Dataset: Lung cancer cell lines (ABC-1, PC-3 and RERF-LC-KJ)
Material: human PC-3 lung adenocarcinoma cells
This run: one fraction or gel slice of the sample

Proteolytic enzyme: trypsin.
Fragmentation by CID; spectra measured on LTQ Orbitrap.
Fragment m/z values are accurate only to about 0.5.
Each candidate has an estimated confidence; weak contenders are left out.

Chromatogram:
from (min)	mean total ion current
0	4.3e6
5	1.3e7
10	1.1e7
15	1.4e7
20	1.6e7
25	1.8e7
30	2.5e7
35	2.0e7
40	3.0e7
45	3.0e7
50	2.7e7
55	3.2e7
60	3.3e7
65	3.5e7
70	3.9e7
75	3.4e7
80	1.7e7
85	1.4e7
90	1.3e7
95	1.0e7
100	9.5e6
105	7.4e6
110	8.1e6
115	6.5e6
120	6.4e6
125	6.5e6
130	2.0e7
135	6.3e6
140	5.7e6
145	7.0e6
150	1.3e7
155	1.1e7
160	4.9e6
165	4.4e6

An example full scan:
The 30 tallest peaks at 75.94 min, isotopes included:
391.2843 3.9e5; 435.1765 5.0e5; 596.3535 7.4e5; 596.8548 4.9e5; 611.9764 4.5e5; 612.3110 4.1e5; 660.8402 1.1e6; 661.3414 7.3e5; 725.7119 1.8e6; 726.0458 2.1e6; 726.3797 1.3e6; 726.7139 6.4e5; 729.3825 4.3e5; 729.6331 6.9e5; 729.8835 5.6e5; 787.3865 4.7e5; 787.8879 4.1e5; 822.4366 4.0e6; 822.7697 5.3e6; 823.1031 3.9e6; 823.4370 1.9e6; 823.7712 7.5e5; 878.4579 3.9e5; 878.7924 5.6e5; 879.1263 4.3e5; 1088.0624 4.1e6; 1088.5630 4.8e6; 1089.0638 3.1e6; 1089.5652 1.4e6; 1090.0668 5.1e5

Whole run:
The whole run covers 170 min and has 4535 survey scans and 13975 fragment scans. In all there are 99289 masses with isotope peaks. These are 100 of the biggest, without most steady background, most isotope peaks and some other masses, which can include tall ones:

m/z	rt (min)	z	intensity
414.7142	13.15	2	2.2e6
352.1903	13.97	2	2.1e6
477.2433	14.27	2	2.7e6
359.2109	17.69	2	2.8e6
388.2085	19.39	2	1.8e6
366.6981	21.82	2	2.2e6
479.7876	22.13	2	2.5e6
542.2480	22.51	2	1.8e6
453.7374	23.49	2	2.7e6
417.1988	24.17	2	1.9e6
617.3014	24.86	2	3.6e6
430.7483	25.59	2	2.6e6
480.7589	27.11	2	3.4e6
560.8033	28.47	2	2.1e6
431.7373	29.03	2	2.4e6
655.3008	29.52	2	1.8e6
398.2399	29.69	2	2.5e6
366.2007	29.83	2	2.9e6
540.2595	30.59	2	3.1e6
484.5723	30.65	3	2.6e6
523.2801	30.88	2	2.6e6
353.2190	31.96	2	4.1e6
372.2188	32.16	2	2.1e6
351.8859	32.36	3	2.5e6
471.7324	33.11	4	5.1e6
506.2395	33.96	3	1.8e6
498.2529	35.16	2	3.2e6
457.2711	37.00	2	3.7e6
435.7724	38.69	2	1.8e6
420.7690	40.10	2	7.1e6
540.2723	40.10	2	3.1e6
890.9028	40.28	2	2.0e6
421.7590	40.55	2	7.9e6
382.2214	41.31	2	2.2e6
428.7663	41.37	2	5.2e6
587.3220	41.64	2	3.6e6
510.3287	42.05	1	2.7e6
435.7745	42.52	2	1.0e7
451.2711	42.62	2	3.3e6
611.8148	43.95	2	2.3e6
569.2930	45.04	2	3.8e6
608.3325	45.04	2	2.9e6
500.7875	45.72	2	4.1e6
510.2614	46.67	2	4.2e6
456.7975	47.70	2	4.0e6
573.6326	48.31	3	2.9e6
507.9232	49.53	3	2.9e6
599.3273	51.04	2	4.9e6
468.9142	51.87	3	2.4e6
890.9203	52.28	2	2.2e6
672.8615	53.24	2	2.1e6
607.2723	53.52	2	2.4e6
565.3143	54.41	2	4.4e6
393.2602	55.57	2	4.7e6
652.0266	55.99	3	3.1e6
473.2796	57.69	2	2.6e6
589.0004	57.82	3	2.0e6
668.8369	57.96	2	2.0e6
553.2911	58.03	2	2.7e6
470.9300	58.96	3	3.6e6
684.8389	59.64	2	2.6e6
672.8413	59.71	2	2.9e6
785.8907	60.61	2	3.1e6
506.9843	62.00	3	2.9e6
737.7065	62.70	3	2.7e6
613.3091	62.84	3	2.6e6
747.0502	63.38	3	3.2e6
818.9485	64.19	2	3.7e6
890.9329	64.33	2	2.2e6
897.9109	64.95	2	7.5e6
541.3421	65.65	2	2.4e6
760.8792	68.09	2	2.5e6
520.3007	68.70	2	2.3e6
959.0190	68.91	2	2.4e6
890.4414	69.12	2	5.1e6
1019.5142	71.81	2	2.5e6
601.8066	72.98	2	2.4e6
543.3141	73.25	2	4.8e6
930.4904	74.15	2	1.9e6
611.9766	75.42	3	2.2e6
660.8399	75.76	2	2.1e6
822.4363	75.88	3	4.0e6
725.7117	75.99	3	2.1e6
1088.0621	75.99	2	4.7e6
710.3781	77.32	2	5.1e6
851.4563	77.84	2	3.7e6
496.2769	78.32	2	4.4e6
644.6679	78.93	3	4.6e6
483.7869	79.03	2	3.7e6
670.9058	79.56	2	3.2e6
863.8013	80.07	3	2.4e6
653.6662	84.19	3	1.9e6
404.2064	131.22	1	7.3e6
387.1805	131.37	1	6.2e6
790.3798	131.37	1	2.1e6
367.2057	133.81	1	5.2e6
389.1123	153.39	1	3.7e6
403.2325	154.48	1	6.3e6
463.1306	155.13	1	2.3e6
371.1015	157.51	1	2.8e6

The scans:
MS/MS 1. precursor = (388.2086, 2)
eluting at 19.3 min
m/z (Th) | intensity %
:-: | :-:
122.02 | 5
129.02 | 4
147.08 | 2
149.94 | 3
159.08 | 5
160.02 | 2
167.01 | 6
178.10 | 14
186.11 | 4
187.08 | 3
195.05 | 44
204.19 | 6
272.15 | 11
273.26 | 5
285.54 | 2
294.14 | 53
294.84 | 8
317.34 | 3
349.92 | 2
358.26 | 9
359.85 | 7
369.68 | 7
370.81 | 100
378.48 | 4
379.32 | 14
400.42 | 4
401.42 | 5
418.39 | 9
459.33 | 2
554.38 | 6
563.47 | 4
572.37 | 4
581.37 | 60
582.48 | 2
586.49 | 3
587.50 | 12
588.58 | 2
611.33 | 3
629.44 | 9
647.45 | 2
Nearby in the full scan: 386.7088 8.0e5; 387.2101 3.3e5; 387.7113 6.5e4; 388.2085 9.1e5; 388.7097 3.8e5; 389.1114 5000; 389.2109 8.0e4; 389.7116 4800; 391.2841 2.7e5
Putative peptide: GHYTIGK
Probability correct: 0.99
Source protein: Tubulin alpha-1B chain (TUBA1B, P68363) (or a close relative)
Annotated peaks:
mz,ion
204.19,y2 +GK
317.34,y3 +I
418.39,y4 +T
581.37,y5 +Y
359.85,y6^2 +H
195.05,b2 +GH
358.26,b3 +Y
459.33,b4 +T
572.37,b5 +I
629.44,b6 +G
186.11,y2-H2O
400.42,y4-H2O
563.47,y5-H2O
178.10,b2-NH3
554.38,b5-H2O
611.33,b6-H2O
379.32,precursor-H2O^2
582.48,y5 iso1

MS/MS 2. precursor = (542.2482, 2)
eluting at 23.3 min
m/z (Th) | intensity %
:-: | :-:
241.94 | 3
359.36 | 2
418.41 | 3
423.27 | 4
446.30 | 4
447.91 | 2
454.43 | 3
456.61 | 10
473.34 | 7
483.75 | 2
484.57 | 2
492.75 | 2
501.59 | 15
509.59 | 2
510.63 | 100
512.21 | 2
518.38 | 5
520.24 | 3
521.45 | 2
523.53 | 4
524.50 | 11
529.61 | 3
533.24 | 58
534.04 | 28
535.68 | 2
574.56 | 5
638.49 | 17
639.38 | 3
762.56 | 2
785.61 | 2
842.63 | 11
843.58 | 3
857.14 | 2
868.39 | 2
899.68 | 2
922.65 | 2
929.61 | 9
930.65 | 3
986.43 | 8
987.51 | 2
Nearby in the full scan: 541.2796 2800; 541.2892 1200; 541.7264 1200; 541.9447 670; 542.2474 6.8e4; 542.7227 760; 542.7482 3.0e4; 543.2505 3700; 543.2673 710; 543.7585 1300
Putative peptide: PGSGFTNTM(ox)R
Probability correct: 0.99
Source protein: Pyruvate kinase PKM (PKM, P14618)
Annotated peaks:
mz,ion
423.27,y3 +TM(ox)R
638.49,y5 +TN
785.61,y6 +F
842.63,y7 +G
929.61,y8 +S
986.43,y9 +G
446.30,b5
762.56,b8 +TNT
520.24,y4-NH3
456.61,y8-H2O^2
533.24,precursor-H2O^2
639.38,y5 iso1
843.58,y7 iso1
930.65,y8 iso1
987.51,y9 iso1

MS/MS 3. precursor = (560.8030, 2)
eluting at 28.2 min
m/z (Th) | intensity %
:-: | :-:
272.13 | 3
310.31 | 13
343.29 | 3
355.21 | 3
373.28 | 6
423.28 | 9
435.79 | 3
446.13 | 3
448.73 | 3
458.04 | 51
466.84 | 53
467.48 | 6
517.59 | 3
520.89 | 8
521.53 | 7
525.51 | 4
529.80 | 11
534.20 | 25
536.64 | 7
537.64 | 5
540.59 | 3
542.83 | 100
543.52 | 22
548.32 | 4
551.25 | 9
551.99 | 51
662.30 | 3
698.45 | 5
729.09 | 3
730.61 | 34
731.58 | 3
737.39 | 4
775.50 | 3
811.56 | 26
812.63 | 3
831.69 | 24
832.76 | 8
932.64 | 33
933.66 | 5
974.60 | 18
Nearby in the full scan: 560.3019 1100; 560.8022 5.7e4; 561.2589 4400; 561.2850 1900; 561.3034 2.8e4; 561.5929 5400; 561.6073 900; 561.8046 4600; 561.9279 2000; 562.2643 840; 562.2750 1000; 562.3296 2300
Putative peptide: STTTGHLIYK
Probability correct: 0.99
Source protein: Elongation factor 1-alpha 1 (EEF1A1, P68104) (or a close relative)
Annotated peaks:
mz,ion
310.31,y2 +YK
423.28,y3 +I
730.61,y6 +GHL
831.69,y7 +T
932.64,y8 +T
466.84,y8^2
517.59,y9^2 +T
698.45,b7
811.56,b8 +I
974.60,b9 +Y
458.04,y8-H2O^2
272.13,b3-H2O
373.28,b4-H2O
551.99,precursor-H2O^2
731.58,y6 iso1
812.63,b8 iso1
832.76,y7 iso1
933.66,y8 iso1

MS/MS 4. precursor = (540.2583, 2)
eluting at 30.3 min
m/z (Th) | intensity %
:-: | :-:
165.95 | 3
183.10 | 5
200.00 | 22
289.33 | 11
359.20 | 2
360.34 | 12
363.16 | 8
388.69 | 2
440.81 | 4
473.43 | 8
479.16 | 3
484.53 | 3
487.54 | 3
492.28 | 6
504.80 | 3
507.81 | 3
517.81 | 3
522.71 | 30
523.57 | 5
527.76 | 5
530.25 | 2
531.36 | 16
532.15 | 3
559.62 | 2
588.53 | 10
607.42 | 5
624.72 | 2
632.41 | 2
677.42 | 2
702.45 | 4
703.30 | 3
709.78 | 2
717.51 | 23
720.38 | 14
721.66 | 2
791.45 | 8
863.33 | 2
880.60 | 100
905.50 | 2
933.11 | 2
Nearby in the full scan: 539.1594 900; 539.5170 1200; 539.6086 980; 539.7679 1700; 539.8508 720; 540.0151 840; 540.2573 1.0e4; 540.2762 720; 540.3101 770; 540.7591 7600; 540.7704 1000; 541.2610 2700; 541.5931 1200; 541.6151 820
Putative peptide: AQYEDIANR
Probability correct: 0.99
Source protein: Keratin, type II cytoskeletal 8 (KRT8, P05787) (or a close relative)
Annotated peaks:
mz,ion
289.33,y2 +NR
360.34,y3 +A
473.43,y4 +I
588.53,y5 +D
717.51,y6 +E
880.60,y7 +Y
440.81,y7^2
504.80,y8^2 +Q
200.00,b2 +AQ
363.16,b3 +Y
492.28,b4 +E
607.42,b5 +D
720.38,b6 +I
791.45,b7 +A
905.50,b8 +N
183.10,b2-NH3
702.45,b6-H2O
531.36,precursor-H2O^2

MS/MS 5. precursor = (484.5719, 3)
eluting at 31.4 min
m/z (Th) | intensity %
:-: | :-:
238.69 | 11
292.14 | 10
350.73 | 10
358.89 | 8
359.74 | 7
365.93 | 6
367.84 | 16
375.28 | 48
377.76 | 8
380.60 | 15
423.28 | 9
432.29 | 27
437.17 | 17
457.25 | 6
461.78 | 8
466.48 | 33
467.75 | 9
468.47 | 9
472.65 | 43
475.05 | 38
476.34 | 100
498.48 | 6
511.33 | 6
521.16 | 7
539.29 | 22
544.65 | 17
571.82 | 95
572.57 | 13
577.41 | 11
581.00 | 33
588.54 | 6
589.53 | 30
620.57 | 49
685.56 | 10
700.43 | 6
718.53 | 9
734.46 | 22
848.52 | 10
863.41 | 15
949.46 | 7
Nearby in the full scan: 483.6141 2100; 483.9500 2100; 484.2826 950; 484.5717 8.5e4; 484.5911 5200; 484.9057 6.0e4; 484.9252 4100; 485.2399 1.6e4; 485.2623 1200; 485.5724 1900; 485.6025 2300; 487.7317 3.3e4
Putative peptide: YKPESEELTAER
Probability correct: 0.99
Source protein: Protein disulfide-isomerase (P4HB, P07237)
Annotated peaks:
mz,ion
375.28,y3 +AER
476.34,y4 +T
238.69,y4^2
589.53,y5 +L
718.53,y6 +E
467.75,y8^2 +SE
581.00,y10^2 +PE
292.14,b2 +YK
734.46,b6
367.84,b6^2
863.41,b7 +E
432.29,b7^2
539.29,b9^2 +LT
700.43,y6-H2O
350.73,y6-H2O^2
571.82,y10-H2O^2
358.89,b6-H2O^2
423.28,b7-H2O^2
577.41,a5

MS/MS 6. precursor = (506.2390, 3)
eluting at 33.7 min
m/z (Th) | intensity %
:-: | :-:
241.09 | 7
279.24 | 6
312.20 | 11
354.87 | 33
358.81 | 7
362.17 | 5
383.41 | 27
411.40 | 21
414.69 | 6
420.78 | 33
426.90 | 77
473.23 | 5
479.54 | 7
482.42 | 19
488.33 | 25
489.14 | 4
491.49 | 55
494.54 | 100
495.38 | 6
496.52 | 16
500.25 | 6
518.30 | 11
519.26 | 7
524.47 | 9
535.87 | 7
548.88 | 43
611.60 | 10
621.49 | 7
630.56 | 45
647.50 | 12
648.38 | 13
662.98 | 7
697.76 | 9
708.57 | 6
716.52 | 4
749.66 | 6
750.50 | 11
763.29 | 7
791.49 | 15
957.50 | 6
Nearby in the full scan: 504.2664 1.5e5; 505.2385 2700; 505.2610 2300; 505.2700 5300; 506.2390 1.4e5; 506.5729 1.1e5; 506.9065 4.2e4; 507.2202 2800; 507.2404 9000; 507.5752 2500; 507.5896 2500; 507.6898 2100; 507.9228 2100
Putative peptide: QEYDESGPSIVHR
Probability correct: 0.99
Source protein: Actin, cytoplasmic 2 (ACTG1, P63261) (or a close relative)
Annotated peaks:
mz,ion
312.20,y2 +HR
411.40,y3 +V
524.47,y4 +I
611.60,y5 +S
708.57,y6 +P
354.87,y6^2
383.41,y7^2 +G
426.90,y8^2 +S
491.49,y9^2 +E
548.88,y10^2 +D
630.56,y11^2 +Y
420.78,y11^3
482.42,y9-H2O^2
621.49,y11-H2O^2
241.09,b2-NH3
518.30,b4-H2O
648.38,b5-NH3
791.49,b7-H2O
488.33,b9-H2O^2
662.98,b12-H2O^2

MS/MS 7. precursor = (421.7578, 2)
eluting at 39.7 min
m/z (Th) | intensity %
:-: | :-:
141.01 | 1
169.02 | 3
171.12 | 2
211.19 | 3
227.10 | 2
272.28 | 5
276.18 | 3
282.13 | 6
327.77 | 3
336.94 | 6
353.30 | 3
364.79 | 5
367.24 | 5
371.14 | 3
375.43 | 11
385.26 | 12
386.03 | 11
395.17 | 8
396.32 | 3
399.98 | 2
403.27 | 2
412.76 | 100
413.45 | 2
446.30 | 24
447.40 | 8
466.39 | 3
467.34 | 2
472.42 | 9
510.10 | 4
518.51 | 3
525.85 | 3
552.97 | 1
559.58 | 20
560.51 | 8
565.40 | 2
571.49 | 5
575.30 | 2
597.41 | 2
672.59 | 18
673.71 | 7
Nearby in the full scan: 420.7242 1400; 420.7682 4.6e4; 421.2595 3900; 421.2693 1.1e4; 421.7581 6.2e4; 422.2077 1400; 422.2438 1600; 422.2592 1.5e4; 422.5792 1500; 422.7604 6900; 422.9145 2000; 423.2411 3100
Putative peptide: VATVSLPR
Probability correct: 0.99
Source protein: Trypsin (P00761, Sus scrofa), a common contaminant
Annotated peaks:
mz,ion
385.26,y3 +LPR
472.42,y4 +S
672.59,y6 +TV
336.94,y6^2
353.30,b4-H2O
412.76,precursor-H2O^2
673.71,y6 iso1

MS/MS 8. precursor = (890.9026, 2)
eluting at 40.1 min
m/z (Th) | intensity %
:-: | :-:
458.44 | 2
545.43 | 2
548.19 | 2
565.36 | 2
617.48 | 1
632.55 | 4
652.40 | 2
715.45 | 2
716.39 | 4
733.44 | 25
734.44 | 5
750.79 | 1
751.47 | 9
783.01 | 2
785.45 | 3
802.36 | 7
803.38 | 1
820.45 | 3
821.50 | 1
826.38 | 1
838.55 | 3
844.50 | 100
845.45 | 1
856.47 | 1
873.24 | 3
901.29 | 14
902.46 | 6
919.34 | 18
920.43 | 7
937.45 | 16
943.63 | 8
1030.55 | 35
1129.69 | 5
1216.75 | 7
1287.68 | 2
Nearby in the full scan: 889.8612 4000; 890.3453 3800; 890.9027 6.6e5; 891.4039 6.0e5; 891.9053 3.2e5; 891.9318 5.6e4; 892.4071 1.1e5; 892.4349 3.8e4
Putative peptide: TDYNASVSVPDSSGPER
Probability correct: 0.99
Source protein: Heterogeneous nuclear ribonucleoprotein K (HNRNPK, P61978)
Annotated peaks:
mz,ion
458.44,y4
545.43,y5 +S
632.55,y6 +S
844.50,y8 +PD
943.63,y9 +V
1030.55,y10 +S
1129.69,y11 +V
1216.75,y12 +S
1287.68,y13 +A
565.36,b5
652.40,b6 +S
751.47,b7 +V
838.55,b8 +S
937.45,b9 +V
733.44,b7-H2O
820.45,b8-H2O
845.45,y8 iso1

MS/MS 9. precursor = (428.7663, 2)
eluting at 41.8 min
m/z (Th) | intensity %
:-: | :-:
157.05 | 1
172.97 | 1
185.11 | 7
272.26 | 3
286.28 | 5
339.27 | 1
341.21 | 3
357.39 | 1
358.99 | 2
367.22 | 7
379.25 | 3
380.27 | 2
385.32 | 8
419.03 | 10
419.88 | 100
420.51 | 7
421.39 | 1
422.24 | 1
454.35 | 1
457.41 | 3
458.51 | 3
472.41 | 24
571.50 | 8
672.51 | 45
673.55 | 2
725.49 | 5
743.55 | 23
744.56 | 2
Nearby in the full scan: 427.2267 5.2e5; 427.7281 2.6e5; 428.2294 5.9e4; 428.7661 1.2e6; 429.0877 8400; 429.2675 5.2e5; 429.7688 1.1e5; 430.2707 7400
Putative peptide: VTIASLPR
Probability correct: 0.70
Source protein: Inositol 1,4,5-triphosphate receptor associated 2 (IRAG2, Q12912), if the peptide is right
Annotated peaks:
mz,ion
272.26,y2 +PR
379.25,y7^2
286.28,a3
385.32,y3 or b4
472.41,y4 or b5
419.88,precursor-H2O^2

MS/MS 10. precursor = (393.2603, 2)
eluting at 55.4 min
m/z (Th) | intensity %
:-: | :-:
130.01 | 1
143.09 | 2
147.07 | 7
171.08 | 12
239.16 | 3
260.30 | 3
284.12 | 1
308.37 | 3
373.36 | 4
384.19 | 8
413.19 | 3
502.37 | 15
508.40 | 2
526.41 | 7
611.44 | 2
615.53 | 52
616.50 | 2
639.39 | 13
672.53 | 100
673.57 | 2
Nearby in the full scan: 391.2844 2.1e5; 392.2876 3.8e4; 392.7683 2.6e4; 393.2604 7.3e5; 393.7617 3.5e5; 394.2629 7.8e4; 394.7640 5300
Putative peptide: IGIEIIK
Probability correct: 0.99
Source protein: 60 kDa heat shock protein, mitochondrial (HSPD1, P10809)
Annotated peaks:
mz,ion
147.07,y1 +K
260.30,y2 +I
373.36,y3 +I
502.37,y4 +E
615.53,y5 +I
308.37,y5^2
672.53,y6 +G
171.08,b2 +IG
413.19,b4 +IE
526.41,b5 +I
639.39,b6 +I
508.40,b5-H2O
143.09,a2
611.44,a6
384.19,precursor-H2O^2
616.50,y5 iso1
673.57,y6 iso1

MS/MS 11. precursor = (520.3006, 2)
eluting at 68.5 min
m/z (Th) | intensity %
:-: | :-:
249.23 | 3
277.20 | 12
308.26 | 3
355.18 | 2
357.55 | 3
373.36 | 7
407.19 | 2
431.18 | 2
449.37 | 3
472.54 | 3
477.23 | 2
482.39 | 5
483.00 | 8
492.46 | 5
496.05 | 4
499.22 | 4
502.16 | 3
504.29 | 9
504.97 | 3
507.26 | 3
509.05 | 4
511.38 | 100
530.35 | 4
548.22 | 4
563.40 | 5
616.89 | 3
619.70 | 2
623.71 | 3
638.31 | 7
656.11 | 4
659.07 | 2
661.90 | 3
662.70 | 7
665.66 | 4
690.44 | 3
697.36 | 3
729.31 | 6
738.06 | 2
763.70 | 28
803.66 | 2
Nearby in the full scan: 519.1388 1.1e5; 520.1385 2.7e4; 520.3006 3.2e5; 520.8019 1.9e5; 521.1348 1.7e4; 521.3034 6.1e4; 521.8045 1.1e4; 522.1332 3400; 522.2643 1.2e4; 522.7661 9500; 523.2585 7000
Putative peptide: YLTVAAVFR
Probability correct: 0.99
Source protein: Tubulin beta chain (TUBB, P07437) (or a close relative)
Annotated peaks:
mz,ion
492.46,y4
563.40,y5 +A
763.70,y7 +TV
277.20,b2 +YL
477.23,b4 +TV
530.35,b5-H2O
249.23,a2
511.38,precursor-H2O^2

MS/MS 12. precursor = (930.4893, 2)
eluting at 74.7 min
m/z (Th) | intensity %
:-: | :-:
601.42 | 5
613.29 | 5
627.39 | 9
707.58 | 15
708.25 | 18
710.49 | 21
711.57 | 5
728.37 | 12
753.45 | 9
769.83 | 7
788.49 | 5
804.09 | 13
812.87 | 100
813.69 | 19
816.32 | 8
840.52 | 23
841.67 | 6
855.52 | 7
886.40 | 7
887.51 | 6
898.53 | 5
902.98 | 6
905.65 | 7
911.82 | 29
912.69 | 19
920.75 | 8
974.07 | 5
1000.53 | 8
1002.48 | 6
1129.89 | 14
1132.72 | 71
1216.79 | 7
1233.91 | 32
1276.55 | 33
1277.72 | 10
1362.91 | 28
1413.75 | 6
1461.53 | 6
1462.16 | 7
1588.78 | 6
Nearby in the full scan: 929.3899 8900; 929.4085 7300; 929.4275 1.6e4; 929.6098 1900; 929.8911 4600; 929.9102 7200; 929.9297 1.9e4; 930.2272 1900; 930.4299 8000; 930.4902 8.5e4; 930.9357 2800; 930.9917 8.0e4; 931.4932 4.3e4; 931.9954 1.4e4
Putative peptide: LDGLVETPTGYIESLPR
Probability correct: 0.90
Source protein: Nucleosome assembly protein 1-like 1 (NAP1L1, P55209)
Annotated peaks:
mz,ion
601.42,y5
1132.72,y10
1233.91,y11 +T
1362.91,y12 +E
627.39,b6
728.37,b7 +T
1588.78,b15
1216.79,y11-NH3
710.49,b7-H2O
898.53,a9
711.57,b7-H2O iso1

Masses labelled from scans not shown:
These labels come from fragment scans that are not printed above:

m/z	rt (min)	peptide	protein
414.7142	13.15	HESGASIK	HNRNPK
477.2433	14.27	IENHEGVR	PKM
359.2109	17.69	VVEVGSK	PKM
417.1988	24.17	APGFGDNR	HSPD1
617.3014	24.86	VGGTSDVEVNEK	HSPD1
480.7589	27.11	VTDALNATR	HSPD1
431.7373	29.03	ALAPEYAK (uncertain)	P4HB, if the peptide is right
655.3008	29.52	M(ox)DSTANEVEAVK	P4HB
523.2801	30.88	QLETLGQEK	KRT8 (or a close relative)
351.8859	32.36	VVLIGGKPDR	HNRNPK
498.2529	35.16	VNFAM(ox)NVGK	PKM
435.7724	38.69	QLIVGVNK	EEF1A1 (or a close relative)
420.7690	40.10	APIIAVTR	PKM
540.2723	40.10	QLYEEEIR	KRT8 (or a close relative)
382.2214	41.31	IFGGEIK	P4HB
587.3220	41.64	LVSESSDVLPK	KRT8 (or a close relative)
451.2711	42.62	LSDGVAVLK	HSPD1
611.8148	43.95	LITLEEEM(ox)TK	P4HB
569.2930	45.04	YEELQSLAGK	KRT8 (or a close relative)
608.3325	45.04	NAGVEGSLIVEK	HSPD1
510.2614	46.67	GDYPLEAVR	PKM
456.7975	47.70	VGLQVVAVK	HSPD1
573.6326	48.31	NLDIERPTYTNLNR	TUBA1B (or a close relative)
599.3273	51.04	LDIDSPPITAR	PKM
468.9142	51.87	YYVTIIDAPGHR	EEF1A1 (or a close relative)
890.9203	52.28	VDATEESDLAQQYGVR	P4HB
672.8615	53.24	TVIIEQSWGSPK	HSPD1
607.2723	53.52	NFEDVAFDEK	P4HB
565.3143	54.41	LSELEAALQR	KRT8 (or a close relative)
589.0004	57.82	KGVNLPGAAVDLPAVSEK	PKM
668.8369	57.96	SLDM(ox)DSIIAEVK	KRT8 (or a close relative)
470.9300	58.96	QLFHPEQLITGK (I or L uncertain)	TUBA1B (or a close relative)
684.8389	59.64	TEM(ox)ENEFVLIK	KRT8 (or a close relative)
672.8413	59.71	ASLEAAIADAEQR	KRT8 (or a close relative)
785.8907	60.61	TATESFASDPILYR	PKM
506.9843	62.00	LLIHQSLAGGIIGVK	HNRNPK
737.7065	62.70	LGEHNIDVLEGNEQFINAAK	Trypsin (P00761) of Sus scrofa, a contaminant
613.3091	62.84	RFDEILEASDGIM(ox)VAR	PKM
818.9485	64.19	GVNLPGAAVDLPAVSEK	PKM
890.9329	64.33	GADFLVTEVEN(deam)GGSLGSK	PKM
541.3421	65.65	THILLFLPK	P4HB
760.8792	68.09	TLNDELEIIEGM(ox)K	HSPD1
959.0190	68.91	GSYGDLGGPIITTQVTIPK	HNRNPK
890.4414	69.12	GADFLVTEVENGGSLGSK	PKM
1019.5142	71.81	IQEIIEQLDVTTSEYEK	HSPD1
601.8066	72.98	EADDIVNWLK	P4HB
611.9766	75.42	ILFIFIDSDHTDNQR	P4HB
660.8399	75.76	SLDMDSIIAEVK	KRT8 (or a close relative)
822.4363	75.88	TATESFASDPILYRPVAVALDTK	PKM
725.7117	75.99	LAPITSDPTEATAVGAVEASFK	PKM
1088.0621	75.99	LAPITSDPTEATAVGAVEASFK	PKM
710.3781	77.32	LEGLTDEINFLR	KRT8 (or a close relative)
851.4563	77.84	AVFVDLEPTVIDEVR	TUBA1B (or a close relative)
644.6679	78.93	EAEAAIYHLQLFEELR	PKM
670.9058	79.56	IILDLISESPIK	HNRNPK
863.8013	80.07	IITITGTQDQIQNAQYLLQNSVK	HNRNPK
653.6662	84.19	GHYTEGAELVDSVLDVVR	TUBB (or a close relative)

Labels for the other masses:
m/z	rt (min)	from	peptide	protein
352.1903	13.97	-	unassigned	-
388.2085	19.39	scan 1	GHYTIGK	TUBA1B (or a close relative)
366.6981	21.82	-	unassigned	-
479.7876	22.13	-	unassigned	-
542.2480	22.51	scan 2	PGSGFTNTM(ox)R	PKM
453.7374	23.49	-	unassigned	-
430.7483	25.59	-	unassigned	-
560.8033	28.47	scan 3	STTTGHLIYK	EEF1A1 (or a close relative)
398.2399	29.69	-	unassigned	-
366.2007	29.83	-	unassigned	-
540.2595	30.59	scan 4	AQYEDIANR	KRT8 (or a close relative)
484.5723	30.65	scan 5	YKPESEELTAER	P4HB
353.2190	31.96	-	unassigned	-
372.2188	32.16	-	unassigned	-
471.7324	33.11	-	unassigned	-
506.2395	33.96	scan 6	QEYDESGPSIVHR	ACTG1 (or a close relative)
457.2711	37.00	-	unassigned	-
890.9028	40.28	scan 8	TDYNASVSVPDSSGPER	HNRNPK
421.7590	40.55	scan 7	VATVSLPR	Trypsin (P00761) of Sus scrofa, a contaminant
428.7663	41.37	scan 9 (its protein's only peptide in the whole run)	VTIASLPR (uncertain)	IRAG2, if the peptide is right (rests on one peptide)
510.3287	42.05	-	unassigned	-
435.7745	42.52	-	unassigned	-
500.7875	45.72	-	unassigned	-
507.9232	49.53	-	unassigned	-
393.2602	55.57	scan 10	IGIEIIK	HSPD1
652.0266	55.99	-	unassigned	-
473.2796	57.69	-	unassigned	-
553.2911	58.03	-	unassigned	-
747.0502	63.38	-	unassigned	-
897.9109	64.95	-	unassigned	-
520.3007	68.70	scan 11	YLTVAAVFR	TUBB (or a close relative)
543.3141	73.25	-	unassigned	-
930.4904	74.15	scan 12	LDGLVETPTGYIESLPR	NAP1L1
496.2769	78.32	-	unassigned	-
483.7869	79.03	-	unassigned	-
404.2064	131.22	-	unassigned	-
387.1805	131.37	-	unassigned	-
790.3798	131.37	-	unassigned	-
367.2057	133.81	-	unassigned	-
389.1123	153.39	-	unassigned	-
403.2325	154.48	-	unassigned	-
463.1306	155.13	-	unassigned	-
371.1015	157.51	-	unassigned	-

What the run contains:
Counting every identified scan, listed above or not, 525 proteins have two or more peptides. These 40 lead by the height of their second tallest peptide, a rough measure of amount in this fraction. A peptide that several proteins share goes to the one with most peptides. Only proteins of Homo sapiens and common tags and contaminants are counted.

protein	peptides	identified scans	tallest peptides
Pyruvate kinase PKM (PKM, P14618)	49	120	7.1e6 7.0e6 6.3e6
60 kDa heat shock protein, mitochondrial (HSPD1, P10809)	35	128	6.1e6 4.7e6 4.0e6
Keratin, type II cytoskeletal 8 (KRT8, P05787)	40	94	5.1e6 4.4e6 3.8e6
Tubulin alpha-1B chain (TUBA1B, P68363) (or a close relative)	27	48	3.7e6 3.6e6 3.3e6
Elongation factor 1-alpha 1 (EEF1A1, P68104) (or a close relative)	20	44	3.4e6 3.3e6 2.4e6
Heterogeneous nuclear ribonucleoprotein K (HNRNPK, P61978)	24	59	3.2e6 2.9e6 2.5e6
Trypsin (P00761, Sus scrofa), a common contaminant	6	11	7.9e6 2.7e6 1.7e6
Protein disulfide-isomerase (P4HB, P07237)	37	70	3.7e6 2.6e6 2.4e6
Tubulin beta chain (TUBB, P07437)	23	53	2.3e6 1.9e6 1.6e6
Actin, cytoplasmic 2 (ACTG1, P63261)	18	36	2.1e6 1.9e6 1.8e6
Alpha-enolase (ENO1, P06733)	21	39	1.6e6 1.5e6 1.3e6
Calreticulin (CALR, P27797)	25	38	1.5e6 1.4e6 1.3e6
Nucleosome assembly protein 1-like 1 (NAP1L1, P55209)	13	24	1.9e6 1.4e6 1.1e6
Glucose-6-phosphate 1-dehydrogenase (G6PD, P11413)	28	45	1.4e6 1.3e6 1.2e6
Plastin-3 (PLS3, P13797)	34	52	1.1e6 1.1e6 8.5e5
Stress-induced-phosphoprotein 1 (STIP1, P31948)	32	47	1.2e6 1.1e6 1.0e6
Transketolase (TKT, P29401)	25	39	1.4e6 1.1e6 1.0e6
Protein disulfide-isomerase A3 (PDIA3, P30101)	20	33	1.2e6 1.1e6 1.1e6
T-complex protein 1 subunit theta (CCT8, P50990)	32	49	1.0e6 1.0e6 9.8e5
ATP synthase F(1) complex subunit alpha, mitochondrial (ATP5F1A, P25705)	26	35	1.3e6 1.0e6 8.7e5
Alpha-2-HS-glycoprotein (AHSG, P12763, Bos taurus), a common contaminant	10	19	1.6e6 1.0e6 3.5e5
Probable ATP-dependent RNA helicase DDX5 (DDX5, P17844)	20	26	1.2e6 8.4e5 7.1e5
T-complex protein 1 subunit gamma (CCT3, P49368)	24	41	9.1e5 8.3e5 5.1e5
T-complex protein 1 subunit zeta (CCT6A, P40227)	19	31	8.4e5 8.2e5 8.1e5
Insulin-like growth factor 2 mRNA-binding protein 2 (IGF2BP2, Q9Y6M1)	21	30	8.9e5 8.2e5 3.8e5
Insulin-like growth factor 2 mRNA-binding protein 3 (IGF2BP3, O00425)	19	27	1.1e6 8.1e5 6.6e5
T-complex protein 1 subunit epsilon (CCT5, P48643)	28	50	9.7e5 7.9e5 7.0e5
EH domain-containing protein 1 (EHD1, Q9H4M9)	27	40	7.9e5 7.8e5 7.1e5
UTP--glucose-1-phosphate uridylyltransferase (UGP2, Q16851)	20	37	8.5e5 7.3e5 5.9e5
Heterogeneous nuclear ribonucleoprotein Q (SYNCRIP, O60506)	22	34	9.6e5 7.2e5 5.6e5
Tyrosine--tRNA ligase, cytoplasmic (YARS1, P54577)	28	33	1.0e6 7.0e5 6.4e5
Non-POU domain-containing octamer-binding protein (NONO, Q15233)	23	51	8.6e5 6.9e5 5.8e5
T-complex protein 1 subunit eta (CCT7, Q99832)	21	34	8.3e5 6.8e5 6.8e5
Serine--tRNA ligase, cytoplasmic (SARS1, P49591)	14	18	6.8e5 6.8e5 2.6e5
T-complex protein 1 subunit delta (CCT4, P50991)	21	27	7.7e5 6.7e5 6.4e5
RNA-binding protein FUS (FUS, P35637)	5	8	7.1e5 6.7e5 2.5e5
T-complex protein 1 subunit alpha (TCP1, P17987)	25	32	6.6e5 6.6e5 6.6e5
Alpha-1-antiproteinase (SERPINA1, P34955, Bos taurus), a common contaminant	14	15	9.9e5 6.5e5 6.3e5
Tubulin beta-4B chain (TUBB4B, P68371)	4	5	7.0e5 6.4e5 2.8e5
Serine/threonine-protein phosphatase 2A 65 kDa regulatory subunit A alpha isoform (PPP2R1A, P30153)	19	28	1.6e6 6.2e5 5.3e5